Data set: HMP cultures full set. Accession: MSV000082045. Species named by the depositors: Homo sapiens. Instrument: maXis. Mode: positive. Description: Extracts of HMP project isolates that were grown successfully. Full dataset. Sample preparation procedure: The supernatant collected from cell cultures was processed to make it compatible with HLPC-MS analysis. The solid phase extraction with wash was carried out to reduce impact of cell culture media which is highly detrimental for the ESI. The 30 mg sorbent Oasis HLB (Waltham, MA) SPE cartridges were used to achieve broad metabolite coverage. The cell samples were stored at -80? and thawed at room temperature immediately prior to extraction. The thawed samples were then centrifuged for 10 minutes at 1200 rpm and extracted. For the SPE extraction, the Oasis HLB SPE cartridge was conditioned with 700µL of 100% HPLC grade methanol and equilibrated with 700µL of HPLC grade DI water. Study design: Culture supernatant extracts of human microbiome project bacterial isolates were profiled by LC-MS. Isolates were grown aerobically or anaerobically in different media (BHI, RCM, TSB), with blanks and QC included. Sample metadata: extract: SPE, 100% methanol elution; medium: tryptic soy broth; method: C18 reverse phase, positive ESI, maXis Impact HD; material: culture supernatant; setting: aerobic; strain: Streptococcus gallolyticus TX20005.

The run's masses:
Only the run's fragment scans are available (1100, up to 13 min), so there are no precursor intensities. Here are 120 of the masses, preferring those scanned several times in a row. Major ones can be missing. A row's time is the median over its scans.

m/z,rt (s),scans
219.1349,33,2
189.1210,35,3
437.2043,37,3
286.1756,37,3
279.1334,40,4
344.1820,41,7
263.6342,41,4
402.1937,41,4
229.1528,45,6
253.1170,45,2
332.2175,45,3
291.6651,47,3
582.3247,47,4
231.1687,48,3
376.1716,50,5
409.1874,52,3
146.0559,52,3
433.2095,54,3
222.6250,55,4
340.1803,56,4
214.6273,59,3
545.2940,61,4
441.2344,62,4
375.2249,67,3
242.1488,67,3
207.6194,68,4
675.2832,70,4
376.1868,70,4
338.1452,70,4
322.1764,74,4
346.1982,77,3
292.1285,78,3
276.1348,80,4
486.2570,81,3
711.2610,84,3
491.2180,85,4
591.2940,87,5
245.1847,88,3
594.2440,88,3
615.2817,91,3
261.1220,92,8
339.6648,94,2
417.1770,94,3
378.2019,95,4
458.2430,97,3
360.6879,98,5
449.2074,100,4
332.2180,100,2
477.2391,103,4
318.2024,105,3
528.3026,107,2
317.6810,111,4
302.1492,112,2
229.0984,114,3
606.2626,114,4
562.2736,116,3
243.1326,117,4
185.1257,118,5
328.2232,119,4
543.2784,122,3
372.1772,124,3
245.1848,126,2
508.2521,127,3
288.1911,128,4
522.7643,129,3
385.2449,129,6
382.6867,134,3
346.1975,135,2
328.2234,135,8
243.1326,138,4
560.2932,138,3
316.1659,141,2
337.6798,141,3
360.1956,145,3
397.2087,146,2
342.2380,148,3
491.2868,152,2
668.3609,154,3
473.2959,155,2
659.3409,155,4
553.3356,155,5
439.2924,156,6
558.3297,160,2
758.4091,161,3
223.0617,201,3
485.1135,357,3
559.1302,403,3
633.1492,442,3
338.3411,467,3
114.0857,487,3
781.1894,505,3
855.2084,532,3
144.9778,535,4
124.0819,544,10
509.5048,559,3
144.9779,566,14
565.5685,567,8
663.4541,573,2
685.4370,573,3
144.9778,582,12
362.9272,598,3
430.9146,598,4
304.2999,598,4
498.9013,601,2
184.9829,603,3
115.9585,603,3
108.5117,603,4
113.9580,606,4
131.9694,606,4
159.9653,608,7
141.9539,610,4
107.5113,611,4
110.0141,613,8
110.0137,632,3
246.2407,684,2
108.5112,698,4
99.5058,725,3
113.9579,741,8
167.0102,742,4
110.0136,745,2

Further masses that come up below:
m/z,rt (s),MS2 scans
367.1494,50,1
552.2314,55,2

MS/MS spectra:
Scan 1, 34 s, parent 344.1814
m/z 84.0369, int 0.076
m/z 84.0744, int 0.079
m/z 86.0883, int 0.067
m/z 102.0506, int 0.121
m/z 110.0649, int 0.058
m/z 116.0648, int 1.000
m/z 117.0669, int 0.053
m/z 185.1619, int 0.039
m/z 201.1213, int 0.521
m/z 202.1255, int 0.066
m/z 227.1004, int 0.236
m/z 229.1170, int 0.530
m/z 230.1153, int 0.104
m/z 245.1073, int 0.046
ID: C15H26N3O6+; most likely C15H25N3O6 as [M+H]+. No structure assigned.
Fragment ions:
201.1213 C9H17N2O3+
227.1004 C10H15N2O4+
229.1170 C10H17N2O4+
230.1153 C14H16NO2+

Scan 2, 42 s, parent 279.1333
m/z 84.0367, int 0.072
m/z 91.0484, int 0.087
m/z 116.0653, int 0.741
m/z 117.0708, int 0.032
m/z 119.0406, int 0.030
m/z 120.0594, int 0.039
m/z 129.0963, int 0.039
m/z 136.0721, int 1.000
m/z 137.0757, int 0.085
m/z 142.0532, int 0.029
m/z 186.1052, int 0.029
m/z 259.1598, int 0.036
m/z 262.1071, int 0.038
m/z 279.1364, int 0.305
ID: C14H19N2O4+; most likely C14H18N2O4 as [M+H]+. No structure assigned. Class: Carboxylic acids and derivatives. A better scan would help confirm this.
Chance of each structure for C14H18N2O4 [M+H]+:
tyrosyl-proline, NC(Cc1ccc(O)cc1)C(=O)N1CCCC1C(=O)O 13%
none of these 87%

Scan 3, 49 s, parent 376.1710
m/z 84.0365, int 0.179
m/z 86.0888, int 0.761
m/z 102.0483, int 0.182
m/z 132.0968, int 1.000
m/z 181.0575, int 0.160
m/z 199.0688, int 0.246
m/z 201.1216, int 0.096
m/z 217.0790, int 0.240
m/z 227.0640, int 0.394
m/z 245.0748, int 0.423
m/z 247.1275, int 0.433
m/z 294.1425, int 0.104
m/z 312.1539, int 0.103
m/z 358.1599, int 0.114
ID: C15H26N3O8+; most likely C15H25N3O8 as [M+H]+. No structure assigned.

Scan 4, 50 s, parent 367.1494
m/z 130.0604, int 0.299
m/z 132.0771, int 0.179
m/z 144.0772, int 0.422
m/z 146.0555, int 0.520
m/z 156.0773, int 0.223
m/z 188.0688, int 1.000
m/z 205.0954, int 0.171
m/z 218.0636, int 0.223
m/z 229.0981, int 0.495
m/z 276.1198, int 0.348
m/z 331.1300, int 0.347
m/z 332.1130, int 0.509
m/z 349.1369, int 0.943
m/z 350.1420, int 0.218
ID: Likely 1-beta-D-Glucopyranosyl-L-tryptophan, NC(Cc1cn(C2OC(CO)C(O)C(O)C2O)c2ccccc12)C(=O)O or a close isomer (C17H22N2O7, [M+H]+).
Fragment ions:
188.0688 C11H10NO2+
205.0954 C11H13N2O2+
218.0636 C8H12NO6+
229.0981 C13H13N2O2+
331.1300 C17H19N2O5+ (2 H2O lost)
332.1130 C17H18NO6+ (H2O + NH3 lost)
349.1369 C17H21N2O6+ (H2O lost)

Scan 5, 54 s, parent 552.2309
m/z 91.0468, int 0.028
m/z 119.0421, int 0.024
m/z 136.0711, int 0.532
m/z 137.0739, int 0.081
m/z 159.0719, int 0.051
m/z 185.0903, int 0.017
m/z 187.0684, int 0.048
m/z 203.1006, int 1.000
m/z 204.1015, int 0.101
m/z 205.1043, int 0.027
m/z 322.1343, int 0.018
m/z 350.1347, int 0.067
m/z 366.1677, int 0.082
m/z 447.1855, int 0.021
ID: [M+H]+ of C24H33N5O10; a weak lead is CC(NC(=O)C(N)CC(=O)O)C(=O)NC(Cc1ccc(O)cc1)C(=O)N1CCCC1C(=O)NC(CO)C(=O)O or something close to it.
Fragment ions:
136.0711 C3H10N3O3+
350.1347 C16H20N3O6+

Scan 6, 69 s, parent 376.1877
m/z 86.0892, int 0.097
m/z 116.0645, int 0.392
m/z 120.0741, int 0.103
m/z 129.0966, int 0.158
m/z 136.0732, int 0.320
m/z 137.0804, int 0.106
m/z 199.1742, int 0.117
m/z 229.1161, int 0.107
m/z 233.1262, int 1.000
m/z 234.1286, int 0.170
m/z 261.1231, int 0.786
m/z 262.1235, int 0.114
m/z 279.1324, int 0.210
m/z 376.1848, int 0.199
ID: C19H26N3O5+; most likely C19H25N3O5 as [M+H]+. No structure assigned.
Chance of each structure for C19H25N3O5 [M+H]+:
Pro-Tyr-Pro, O=C(NC(Cc1ccc(O)cc1)C(=O)N1CCCC1C(=O)O)C1CCCN1 8%
Tyr-Pro-Pro, NC(Cc1ccc(O)cc1)C(=O)N1CCCC1C(=O)N1CCCC1C(=O)O 3%
none of these 89%
Fragment ions:
137.0804 C5H13O4+
229.1161 C10H17N2O4+
233.1262 C13H17N2O2+
261.1231 C14H17N2O3+
279.1324 C14H19N2O4+ (C5H7NO lost)
376.1848 precursor

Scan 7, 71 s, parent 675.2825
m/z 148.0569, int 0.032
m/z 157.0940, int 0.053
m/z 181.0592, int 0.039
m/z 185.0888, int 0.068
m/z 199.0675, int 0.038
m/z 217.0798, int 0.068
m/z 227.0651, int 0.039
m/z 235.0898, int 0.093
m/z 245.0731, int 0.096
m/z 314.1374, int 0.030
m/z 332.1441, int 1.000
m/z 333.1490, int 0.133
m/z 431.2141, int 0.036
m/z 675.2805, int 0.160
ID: C27H43N6O14+; most likely C27H42N6O14 as [M+H]+. No structure assigned.
Fragment ions:
245.0731 C4H13N4O8+
675.2805 precursor

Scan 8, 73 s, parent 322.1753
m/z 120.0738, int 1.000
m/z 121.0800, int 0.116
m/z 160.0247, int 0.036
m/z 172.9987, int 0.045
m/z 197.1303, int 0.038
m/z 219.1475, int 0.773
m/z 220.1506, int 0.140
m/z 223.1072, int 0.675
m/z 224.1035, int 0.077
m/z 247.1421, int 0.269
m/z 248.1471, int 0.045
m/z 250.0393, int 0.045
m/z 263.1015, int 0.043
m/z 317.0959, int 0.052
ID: C16H24N3O4+; most likely C16H23N3O4 as [M+H]+. No structure assigned. A better scan would help confirm this.
Chance of each structure for C16H23N3O4 [M+H]+:
Phe-Val-Gly, CC(C)C(NC(=O)C(N)Cc1ccccc1)C(=O)NCC(=O)O 15%
Val-Phe-Gly, CC(C)C(N)C(=O)NC(Cc1ccccc1)C(=O)NCC(=O)O 5%
Phe-Gly-Val, CC(C)C(NC(=O)CNC(=O)C(N)Cc1ccccc1)C(=O)O 4%
none of these 76%
Fragment ions:
219.1475 C13H19N2O+
223.1072 C11H15N2O3+ (C5H9NO lost)
247.1421 C14H19N2O2+ (C2H5NO2 lost)
263.1015 C13H15N2O4+ (C3H9N lost)

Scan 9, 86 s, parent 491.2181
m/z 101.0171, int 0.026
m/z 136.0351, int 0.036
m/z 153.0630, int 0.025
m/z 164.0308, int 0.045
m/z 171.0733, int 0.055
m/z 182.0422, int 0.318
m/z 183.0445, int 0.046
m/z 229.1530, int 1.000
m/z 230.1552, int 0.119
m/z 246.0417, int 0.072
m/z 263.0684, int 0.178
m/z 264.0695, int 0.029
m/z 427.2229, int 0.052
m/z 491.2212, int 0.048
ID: C20H35N4O8S+; most likely C20H34N4O8S as [M+H]+. No structure assigned. Class: Polypeptides.
Fragment ions:
229.1530 C11H21N2O3+
246.0417 C9H12NO5S+
491.2212 precursor

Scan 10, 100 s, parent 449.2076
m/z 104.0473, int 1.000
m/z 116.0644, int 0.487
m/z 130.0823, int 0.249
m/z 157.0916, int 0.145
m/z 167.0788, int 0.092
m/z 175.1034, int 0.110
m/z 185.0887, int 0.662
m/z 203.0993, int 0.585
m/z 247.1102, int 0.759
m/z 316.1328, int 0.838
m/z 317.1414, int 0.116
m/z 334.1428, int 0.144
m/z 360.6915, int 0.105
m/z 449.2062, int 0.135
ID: [M+H]+ of C18H32N4O7S; a weak lead is CSCCC(NC(=O)C(NC(=O)C(N)C(C)O)C(C)O)C(=O)N1CCCC1C(=O)O or something close to it. Class: Carboxylic acids and derivatives.
Fragment ions:
247.1102 C10H19N2O3S+
316.1328 C13H22N3O4S+
334.1428 C13H24N3O5S+
449.2062 precursor

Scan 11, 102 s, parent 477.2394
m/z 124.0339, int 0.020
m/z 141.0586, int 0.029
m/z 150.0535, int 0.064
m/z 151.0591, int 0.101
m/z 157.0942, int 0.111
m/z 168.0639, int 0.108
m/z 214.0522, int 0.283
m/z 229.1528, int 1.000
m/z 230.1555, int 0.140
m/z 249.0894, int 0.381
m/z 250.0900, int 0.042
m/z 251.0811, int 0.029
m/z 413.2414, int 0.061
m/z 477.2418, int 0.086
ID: C20H37N4O7S+; most likely C20H36N4O7S as [M+H]+. No structure assigned.
Chance of each structure for C20H36N4O7S [M+H]+:
CCC(C)C(NC(=O)C1CCCN1C(=O)C(CCS(C)=O)NC(=O)C(N)C(C)O)C(=O)O (in silico) 8%
CC(C)CC(NC(=O)C1CCCN1C(=O)C(CCS(C)=O)NC(=O)C(N)C(C)O)C(=O)O (in silico) 3%
none of these 89%
Fragment ions:
150.0535 C8H8NO2+
151.0591 C5H11O5+
214.0522 C9H12NO3S+
229.1528 C11H21N2O3+
477.2418 precursor

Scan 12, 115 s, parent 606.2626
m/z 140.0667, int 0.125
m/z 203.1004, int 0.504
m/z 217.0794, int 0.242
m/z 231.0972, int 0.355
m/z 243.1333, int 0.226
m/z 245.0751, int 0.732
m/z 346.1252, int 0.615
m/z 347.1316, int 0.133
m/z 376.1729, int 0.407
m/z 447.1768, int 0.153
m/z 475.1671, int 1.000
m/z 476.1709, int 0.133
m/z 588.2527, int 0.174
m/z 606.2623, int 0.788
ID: C24H40N5O13+; most likely C24H39N5O13 as [M+H]+. No structure assigned.
Fragment ions:
217.0794 C6H11N5O4+•
231.0972 C9H15N2O5+
243.1333 C11H19N2O4+
245.0751 C9H13N2O6+
346.1252 C13H20N3O8+
347.1316 C15H23O9+
447.1768 C22H27N2O8+
588.2527 C24H38N5O12+ (H2O lost)
606.2623 precursor

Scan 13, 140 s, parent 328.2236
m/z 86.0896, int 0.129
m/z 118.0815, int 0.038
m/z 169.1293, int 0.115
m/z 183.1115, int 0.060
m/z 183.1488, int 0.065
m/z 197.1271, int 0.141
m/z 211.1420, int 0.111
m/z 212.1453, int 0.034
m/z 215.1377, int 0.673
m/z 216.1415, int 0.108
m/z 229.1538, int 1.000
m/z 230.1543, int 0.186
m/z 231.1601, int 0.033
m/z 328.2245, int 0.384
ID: C16H30N3O4+; most likely C16H29N3O4 as [M+H]+. No structure assigned.
Chance of each structure for C16H29N3O4 [M+H]+:
Diprotin B, CC(C)CC(NC(=O)C1CCCN1C(=O)C(N)C(C)C)C(=O)O 50%
CCC(C)C(NC(=O)C1CCCN1C(=O)C(N)C(C)C)C(=O)O 31%
none of these 19%
Fragment ions:
183.1115 C9H15N2O2+
183.1488 C10H19N2O+
197.1271 C10H17N2O2+
211.1420 C11H19N2O2+
215.1377 C10H19N2O3+
229.1538 C11H21N2O3+ (C5H9NO lost)
328.2245 precursor

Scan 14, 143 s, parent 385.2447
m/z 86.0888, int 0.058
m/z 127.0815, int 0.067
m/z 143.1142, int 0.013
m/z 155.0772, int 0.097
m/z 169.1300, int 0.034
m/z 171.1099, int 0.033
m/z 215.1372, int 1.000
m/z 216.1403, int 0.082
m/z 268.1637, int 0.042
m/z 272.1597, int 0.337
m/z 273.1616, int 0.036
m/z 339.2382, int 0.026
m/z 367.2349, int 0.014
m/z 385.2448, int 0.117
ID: C18H33N4O5+; most likely C18H32N4O5 as [M+H]+. No structure assigned.
Chance of each structure for C18H32N4O5 [M+H]+:
CCC(C)C(N)C(=O)NCC(=O)N1CCCC1C(=O)NC(C(=O)O)C(C)C (in silico) 11%
CC(C)CC(N)C(=O)NCC(=O)N1CCCC1C(=O)NC(C(=O)O)C(C)C (in silico) 11%
none of these 78%
Fragment ions:
215.1372 C10H19N2O3+
268.1637 C13H22N3O3+
272.1597 C12H22N3O4+
385.2448 precursor

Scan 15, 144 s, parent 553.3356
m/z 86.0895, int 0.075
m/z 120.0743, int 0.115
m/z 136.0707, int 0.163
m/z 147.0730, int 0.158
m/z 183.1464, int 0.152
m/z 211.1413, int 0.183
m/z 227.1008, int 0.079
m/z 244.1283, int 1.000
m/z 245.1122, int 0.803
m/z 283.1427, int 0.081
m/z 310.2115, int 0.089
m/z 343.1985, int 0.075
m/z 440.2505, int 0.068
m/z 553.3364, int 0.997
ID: [M+H]+ of C26H44N6O7; a weak lead is CC(C)CC(N)C(=O)N1CCCC1C(=O)NC(C(=O)N1CCCC1C(=O)NC(CCC(N)=O)C(=O)O)C(C)C or something close to it.
Fragment ions:
136.0707 C3H10N3O3+
211.1413 C9H17N5O+•
244.1283 C10H18N3O4+
283.1427 C17H19N2O2+
310.2115 C16H28N3O3+
553.3364 precursor

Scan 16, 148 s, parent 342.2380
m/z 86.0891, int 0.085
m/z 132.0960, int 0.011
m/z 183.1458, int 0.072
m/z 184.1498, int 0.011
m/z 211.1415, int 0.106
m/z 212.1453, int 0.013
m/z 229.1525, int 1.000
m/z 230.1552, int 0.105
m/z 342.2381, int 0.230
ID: [M+H]+ of C17H31N3O4; a weak lead is diprotin A, CCC(C)C(N)C(=O)N1CCCC1C(=O)NC(C(=O)O)C(C)CC or something close to it. A better scan would help confirm this.
Chance of each structure for C17H31N3O4 [M+H]+:
diprotin A, CCC(C)C(N)C(=O)N1CCCC1C(=O)NC(C(=O)O)C(C)CC 14%
none of these 86%
Fragment ions:
229.1525 C11H21N2O3+
342.2381 precursor

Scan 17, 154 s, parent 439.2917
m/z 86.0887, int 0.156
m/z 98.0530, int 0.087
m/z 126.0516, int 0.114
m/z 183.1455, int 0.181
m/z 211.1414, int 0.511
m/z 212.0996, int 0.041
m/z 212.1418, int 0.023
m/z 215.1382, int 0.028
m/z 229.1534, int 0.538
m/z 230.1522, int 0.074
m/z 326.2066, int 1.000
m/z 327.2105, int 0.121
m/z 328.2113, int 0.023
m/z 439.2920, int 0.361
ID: C22H39N4O5+; most likely C22H38N4O5 as [M+H]+. No structure assigned. Class: Polypeptides.
Chance of each structure for C22H38N4O5 [M+H]+:
CC(C)CC(N)C(=O)N1CCCC1C(=O)N1CCCC1C(=O)NC(CC(C)C)C(=O)O 9%
CCC(C)C(N)C(=O)N1CCCC1C(=O)N1CCCC1C(=O)NC(CC(C)C)C(=O)O (in silico) 7%
CCC(C)C(NC(=O)C1CCCN1C(=O)C1CCCN1C(=O)C(N)CC(C)C)C(=O)O (in silico) 4%
CCC(C)C(N)C(=O)N1CCCC1C(=O)N1CCCC1C(=O)NC(C(=O)O)C(C)CC (in silico) 4%
none of these 76%
Fragment ions:
229.1534 C11H21N2O3+
230.1522 C15H20NO+
326.2066 C16H28N3O4+
439.2920 precursor

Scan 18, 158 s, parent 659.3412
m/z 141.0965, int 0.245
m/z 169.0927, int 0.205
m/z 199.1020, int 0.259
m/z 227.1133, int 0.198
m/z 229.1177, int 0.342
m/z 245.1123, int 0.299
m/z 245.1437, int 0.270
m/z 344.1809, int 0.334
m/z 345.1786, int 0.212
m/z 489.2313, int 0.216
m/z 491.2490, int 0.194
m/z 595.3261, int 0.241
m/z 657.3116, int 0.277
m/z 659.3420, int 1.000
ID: C32H47N6O9+; most likely C32H46N6O9 as [M+H]+. No structure assigned. A better scan would help confirm this.
Chance of each structure for C32H46N6O9 [M+H]+:
CC(N)C(=O)N1CCCC1C(=O)NC(Cc1ccccc1)C(=O)N1CCCC1C(=O)NC(CCC(=O)O)C(=O)NC(C(=O)O)C(C)C (in silico) 21%
none of these 79%
Fragment ions:
199.1020 C4H15N4O5+
344.1809 C15H26N3O6+
595.3261 C31H43N6O6+ (CH2O2 + H2O lost)
659.3420 precursor

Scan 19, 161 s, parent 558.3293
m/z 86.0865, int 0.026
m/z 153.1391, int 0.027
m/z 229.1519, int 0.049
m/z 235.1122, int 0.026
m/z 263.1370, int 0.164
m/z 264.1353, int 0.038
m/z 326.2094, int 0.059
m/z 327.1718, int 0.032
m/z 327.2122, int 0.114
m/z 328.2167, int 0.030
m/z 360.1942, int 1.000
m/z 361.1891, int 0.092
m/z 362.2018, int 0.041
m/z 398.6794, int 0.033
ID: Likely CC(C)C(N)C(=O)NC(C(=O)N1CCCC1C(=O)N1CCCC1C(=O)NC(Cc1ccccc1)C(=O)O)C(C)C or a close isomer (C29H43N5O6, [M+H]+). Class: Polypeptides. A better scan would help confirm this.
Fragment ions:
326.2094 C21H28NO2+
360.1942 C21H28O5+•
362.2018 C14H28N5O6+

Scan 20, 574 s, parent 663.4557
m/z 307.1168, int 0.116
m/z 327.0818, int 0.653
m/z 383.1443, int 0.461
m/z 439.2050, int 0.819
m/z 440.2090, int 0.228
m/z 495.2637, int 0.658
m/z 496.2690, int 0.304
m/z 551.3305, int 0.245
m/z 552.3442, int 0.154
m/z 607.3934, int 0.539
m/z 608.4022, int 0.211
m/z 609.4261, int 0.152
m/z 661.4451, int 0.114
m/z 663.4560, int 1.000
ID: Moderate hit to Tris(2,4-di-tert-butylphenyl)phosphate, CC(C)(C)c1cc(C(C)(C)C)ccc1OP(=O)(Oc1ccc(C(C)(C)C)cc1C(C)(C)C)Oc1ccc(C(C)(C)C)cc1C(C)(C)C; C42H63O4P as [M+H]+. The formula is firmer than the structure.
Fragment ions:
439.2050 C26H32O4P+
495.2637 C30H40O4P+
551.3305 C34H48O4P+
607.3934 C38H56O4P+ (C4H8 lost)
663.4560 precursor

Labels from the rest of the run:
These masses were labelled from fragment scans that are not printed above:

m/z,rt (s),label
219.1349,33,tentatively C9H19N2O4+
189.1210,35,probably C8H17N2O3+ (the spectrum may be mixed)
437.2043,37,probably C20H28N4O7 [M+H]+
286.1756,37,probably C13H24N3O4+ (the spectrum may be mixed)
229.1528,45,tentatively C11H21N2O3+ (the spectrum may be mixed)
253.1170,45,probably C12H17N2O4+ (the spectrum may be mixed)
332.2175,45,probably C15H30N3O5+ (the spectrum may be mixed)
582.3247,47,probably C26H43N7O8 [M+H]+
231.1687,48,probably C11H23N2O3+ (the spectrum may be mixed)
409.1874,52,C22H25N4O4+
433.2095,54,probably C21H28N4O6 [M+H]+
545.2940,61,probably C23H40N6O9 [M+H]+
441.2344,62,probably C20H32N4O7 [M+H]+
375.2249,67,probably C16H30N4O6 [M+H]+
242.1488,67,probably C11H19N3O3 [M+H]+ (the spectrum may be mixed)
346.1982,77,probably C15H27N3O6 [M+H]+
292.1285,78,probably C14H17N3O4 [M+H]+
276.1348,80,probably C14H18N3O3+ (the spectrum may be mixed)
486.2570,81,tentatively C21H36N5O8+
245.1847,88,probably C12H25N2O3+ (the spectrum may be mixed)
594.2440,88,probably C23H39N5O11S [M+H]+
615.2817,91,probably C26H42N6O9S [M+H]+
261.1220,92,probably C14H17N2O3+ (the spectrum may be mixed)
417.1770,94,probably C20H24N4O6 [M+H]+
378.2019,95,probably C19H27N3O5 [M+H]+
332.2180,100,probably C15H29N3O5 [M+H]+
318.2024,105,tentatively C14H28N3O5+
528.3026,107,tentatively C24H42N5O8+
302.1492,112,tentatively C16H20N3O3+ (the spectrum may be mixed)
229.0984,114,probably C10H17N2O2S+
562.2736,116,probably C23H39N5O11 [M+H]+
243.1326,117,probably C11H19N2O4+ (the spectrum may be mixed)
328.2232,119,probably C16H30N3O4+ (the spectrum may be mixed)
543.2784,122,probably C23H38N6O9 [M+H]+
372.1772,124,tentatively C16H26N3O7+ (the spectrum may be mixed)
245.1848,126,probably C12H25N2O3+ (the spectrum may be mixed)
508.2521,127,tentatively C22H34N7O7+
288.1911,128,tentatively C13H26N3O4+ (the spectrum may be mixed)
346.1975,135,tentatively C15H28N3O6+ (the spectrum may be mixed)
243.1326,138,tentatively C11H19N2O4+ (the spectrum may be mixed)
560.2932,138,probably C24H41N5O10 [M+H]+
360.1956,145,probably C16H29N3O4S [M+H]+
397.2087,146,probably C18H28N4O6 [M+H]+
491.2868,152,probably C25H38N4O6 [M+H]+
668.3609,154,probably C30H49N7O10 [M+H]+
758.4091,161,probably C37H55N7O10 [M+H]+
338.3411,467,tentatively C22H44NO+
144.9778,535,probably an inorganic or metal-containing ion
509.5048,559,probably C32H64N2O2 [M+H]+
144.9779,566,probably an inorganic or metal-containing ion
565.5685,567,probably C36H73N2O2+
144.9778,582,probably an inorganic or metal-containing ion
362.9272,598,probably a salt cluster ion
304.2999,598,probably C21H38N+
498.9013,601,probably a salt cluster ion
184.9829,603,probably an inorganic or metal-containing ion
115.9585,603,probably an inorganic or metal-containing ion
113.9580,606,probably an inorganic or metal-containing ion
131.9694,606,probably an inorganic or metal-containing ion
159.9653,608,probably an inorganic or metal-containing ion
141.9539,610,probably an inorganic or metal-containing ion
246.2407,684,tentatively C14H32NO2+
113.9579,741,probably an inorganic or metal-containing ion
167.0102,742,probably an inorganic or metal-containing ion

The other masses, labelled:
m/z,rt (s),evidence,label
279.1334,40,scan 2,probably C14H18N2O4 [M+H]+
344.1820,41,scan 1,probably C15H25N3O6 [M+H]+
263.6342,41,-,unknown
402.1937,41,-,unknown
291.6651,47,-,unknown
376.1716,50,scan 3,probably C15H25N3O8 [M+H]+
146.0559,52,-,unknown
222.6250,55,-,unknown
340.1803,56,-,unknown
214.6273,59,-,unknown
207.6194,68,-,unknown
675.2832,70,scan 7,probably C27H42N6O14 [M+H]+
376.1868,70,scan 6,probably C19H25N3O5 [M+H]+
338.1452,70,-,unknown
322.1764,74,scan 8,probably C16H23N3O4 [M+H]+
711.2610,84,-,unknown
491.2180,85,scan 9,probably C20H34N4O8S [M+H]+
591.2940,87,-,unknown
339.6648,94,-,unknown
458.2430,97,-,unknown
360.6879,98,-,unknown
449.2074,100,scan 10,"tentatively CSCCC(NC(=O)C(NC(=O)C(N)C(C)O)C(C)O)C(=O)N1CCCC1C(=O)O or an isomer, C18H32N4O7S [M+H]+"
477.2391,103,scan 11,probably C20H36N4O7S [M+H]+
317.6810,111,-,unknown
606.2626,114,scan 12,probably C24H39N5O13 [M+H]+
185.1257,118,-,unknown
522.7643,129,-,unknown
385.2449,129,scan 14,probably C18H32N4O5 [M+H]+
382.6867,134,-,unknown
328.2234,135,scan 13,probably C16H29N3O4 [M+H]+
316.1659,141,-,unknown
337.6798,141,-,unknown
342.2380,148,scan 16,"tentatively diprotin A or an isomer, C17H31N3O4 [M+H]+"
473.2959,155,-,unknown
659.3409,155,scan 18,probably C32H46N6O9 [M+H]+
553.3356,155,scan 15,"tentatively CC(C)CC(N)C(=O)N1CCCC1C(=O)NC(C(=O)N1CCCC1C(=O)NC(CCC(N)=O)C(=O)O)C(C)C or an isomer, C26H44N6O7 [M+H]+"
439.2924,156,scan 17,probably C22H38N4O5 [M+H]+
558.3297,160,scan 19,"likely CC(C)C(N)C(=O)NC(C(=O)N1CCCC1C(=O)N1CCCC1C(=O)NC(Cc1ccccc1)C(=O)O)C(C)C or an isomer, C29H43N5O6 [M+H]+"
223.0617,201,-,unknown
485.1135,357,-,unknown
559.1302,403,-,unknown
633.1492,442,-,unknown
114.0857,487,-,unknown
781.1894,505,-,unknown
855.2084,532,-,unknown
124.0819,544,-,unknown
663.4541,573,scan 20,"tentatively Tris(2,4-di-tert-butylphenyl)phosphate or an isomer, C42H63O4P [M+H]+, usually a lab contaminant"
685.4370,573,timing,"probably [M+Na]+ of the molecule that gives 663.4541 (tentatively Tris(2,4-di-tert-butylphenyl)phosphate or an isomer), usually a lab contaminant"
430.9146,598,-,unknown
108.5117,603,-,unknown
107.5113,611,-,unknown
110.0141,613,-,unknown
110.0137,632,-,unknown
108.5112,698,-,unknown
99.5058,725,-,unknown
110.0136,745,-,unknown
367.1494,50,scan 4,"likely 1-beta-D-Glucopyranosyl-L-tryptophan or an isomer, C17H22N2O7 [M+H]+"
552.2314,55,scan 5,"tentatively CC(NC(=O)C(N)CC(=O)O)C(=O)NC(Cc1ccc(O)cc1)C(=O)N1CCCC1C(=O)NC(CO)C(=O)O or an isomer, C24H33N5O10 [M+H]+"

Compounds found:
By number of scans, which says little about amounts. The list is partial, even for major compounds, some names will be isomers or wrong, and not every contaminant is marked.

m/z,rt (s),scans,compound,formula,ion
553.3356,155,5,tentatively CC(C)CC(N)C(=O)N1CCCC1C(=O)NC(C(=O)N1CCCC1C(=O)NC(CCC(N)=O)C(=O)O)C(C)C or an isomer,C26H44N6O7,[M+H]+
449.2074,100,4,tentatively CSCCC(NC(=O)C(NC(=O)C(N)C(C)O)C(C)O)C(=O)N1CCCC1C(=O)O or an isomer,C18H32N4O7S,[M+H]+
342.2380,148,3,tentatively diprotin A or an isomer,C17H31N3O4,[M+H]+
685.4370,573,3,"tentatively Tris(2,4-di-tert-butylphenyl)phosphate or an isomer, usually a lab contaminant",C42H63O4P,probably [M+Na]+
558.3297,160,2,likely CC(C)C(N)C(=O)NC(C(=O)N1CCCC1C(=O)N1CCCC1C(=O)NC(Cc1ccccc1)C(=O)O)C(C)C or an isomer,C29H43N5O6,[M+H]+
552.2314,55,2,tentatively CC(NC(=O)C(N)CC(=O)O)C(=O)NC(Cc1ccc(O)cc1)C(=O)N1CCCC1C(=O)NC(CO)C(=O)O or an isomer,C24H33N5O10,[M+H]+
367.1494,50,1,likely 1-beta-D-Glucopyranosyl-L-tryptophan or an isomer,C17H22N2O7,[M+H]+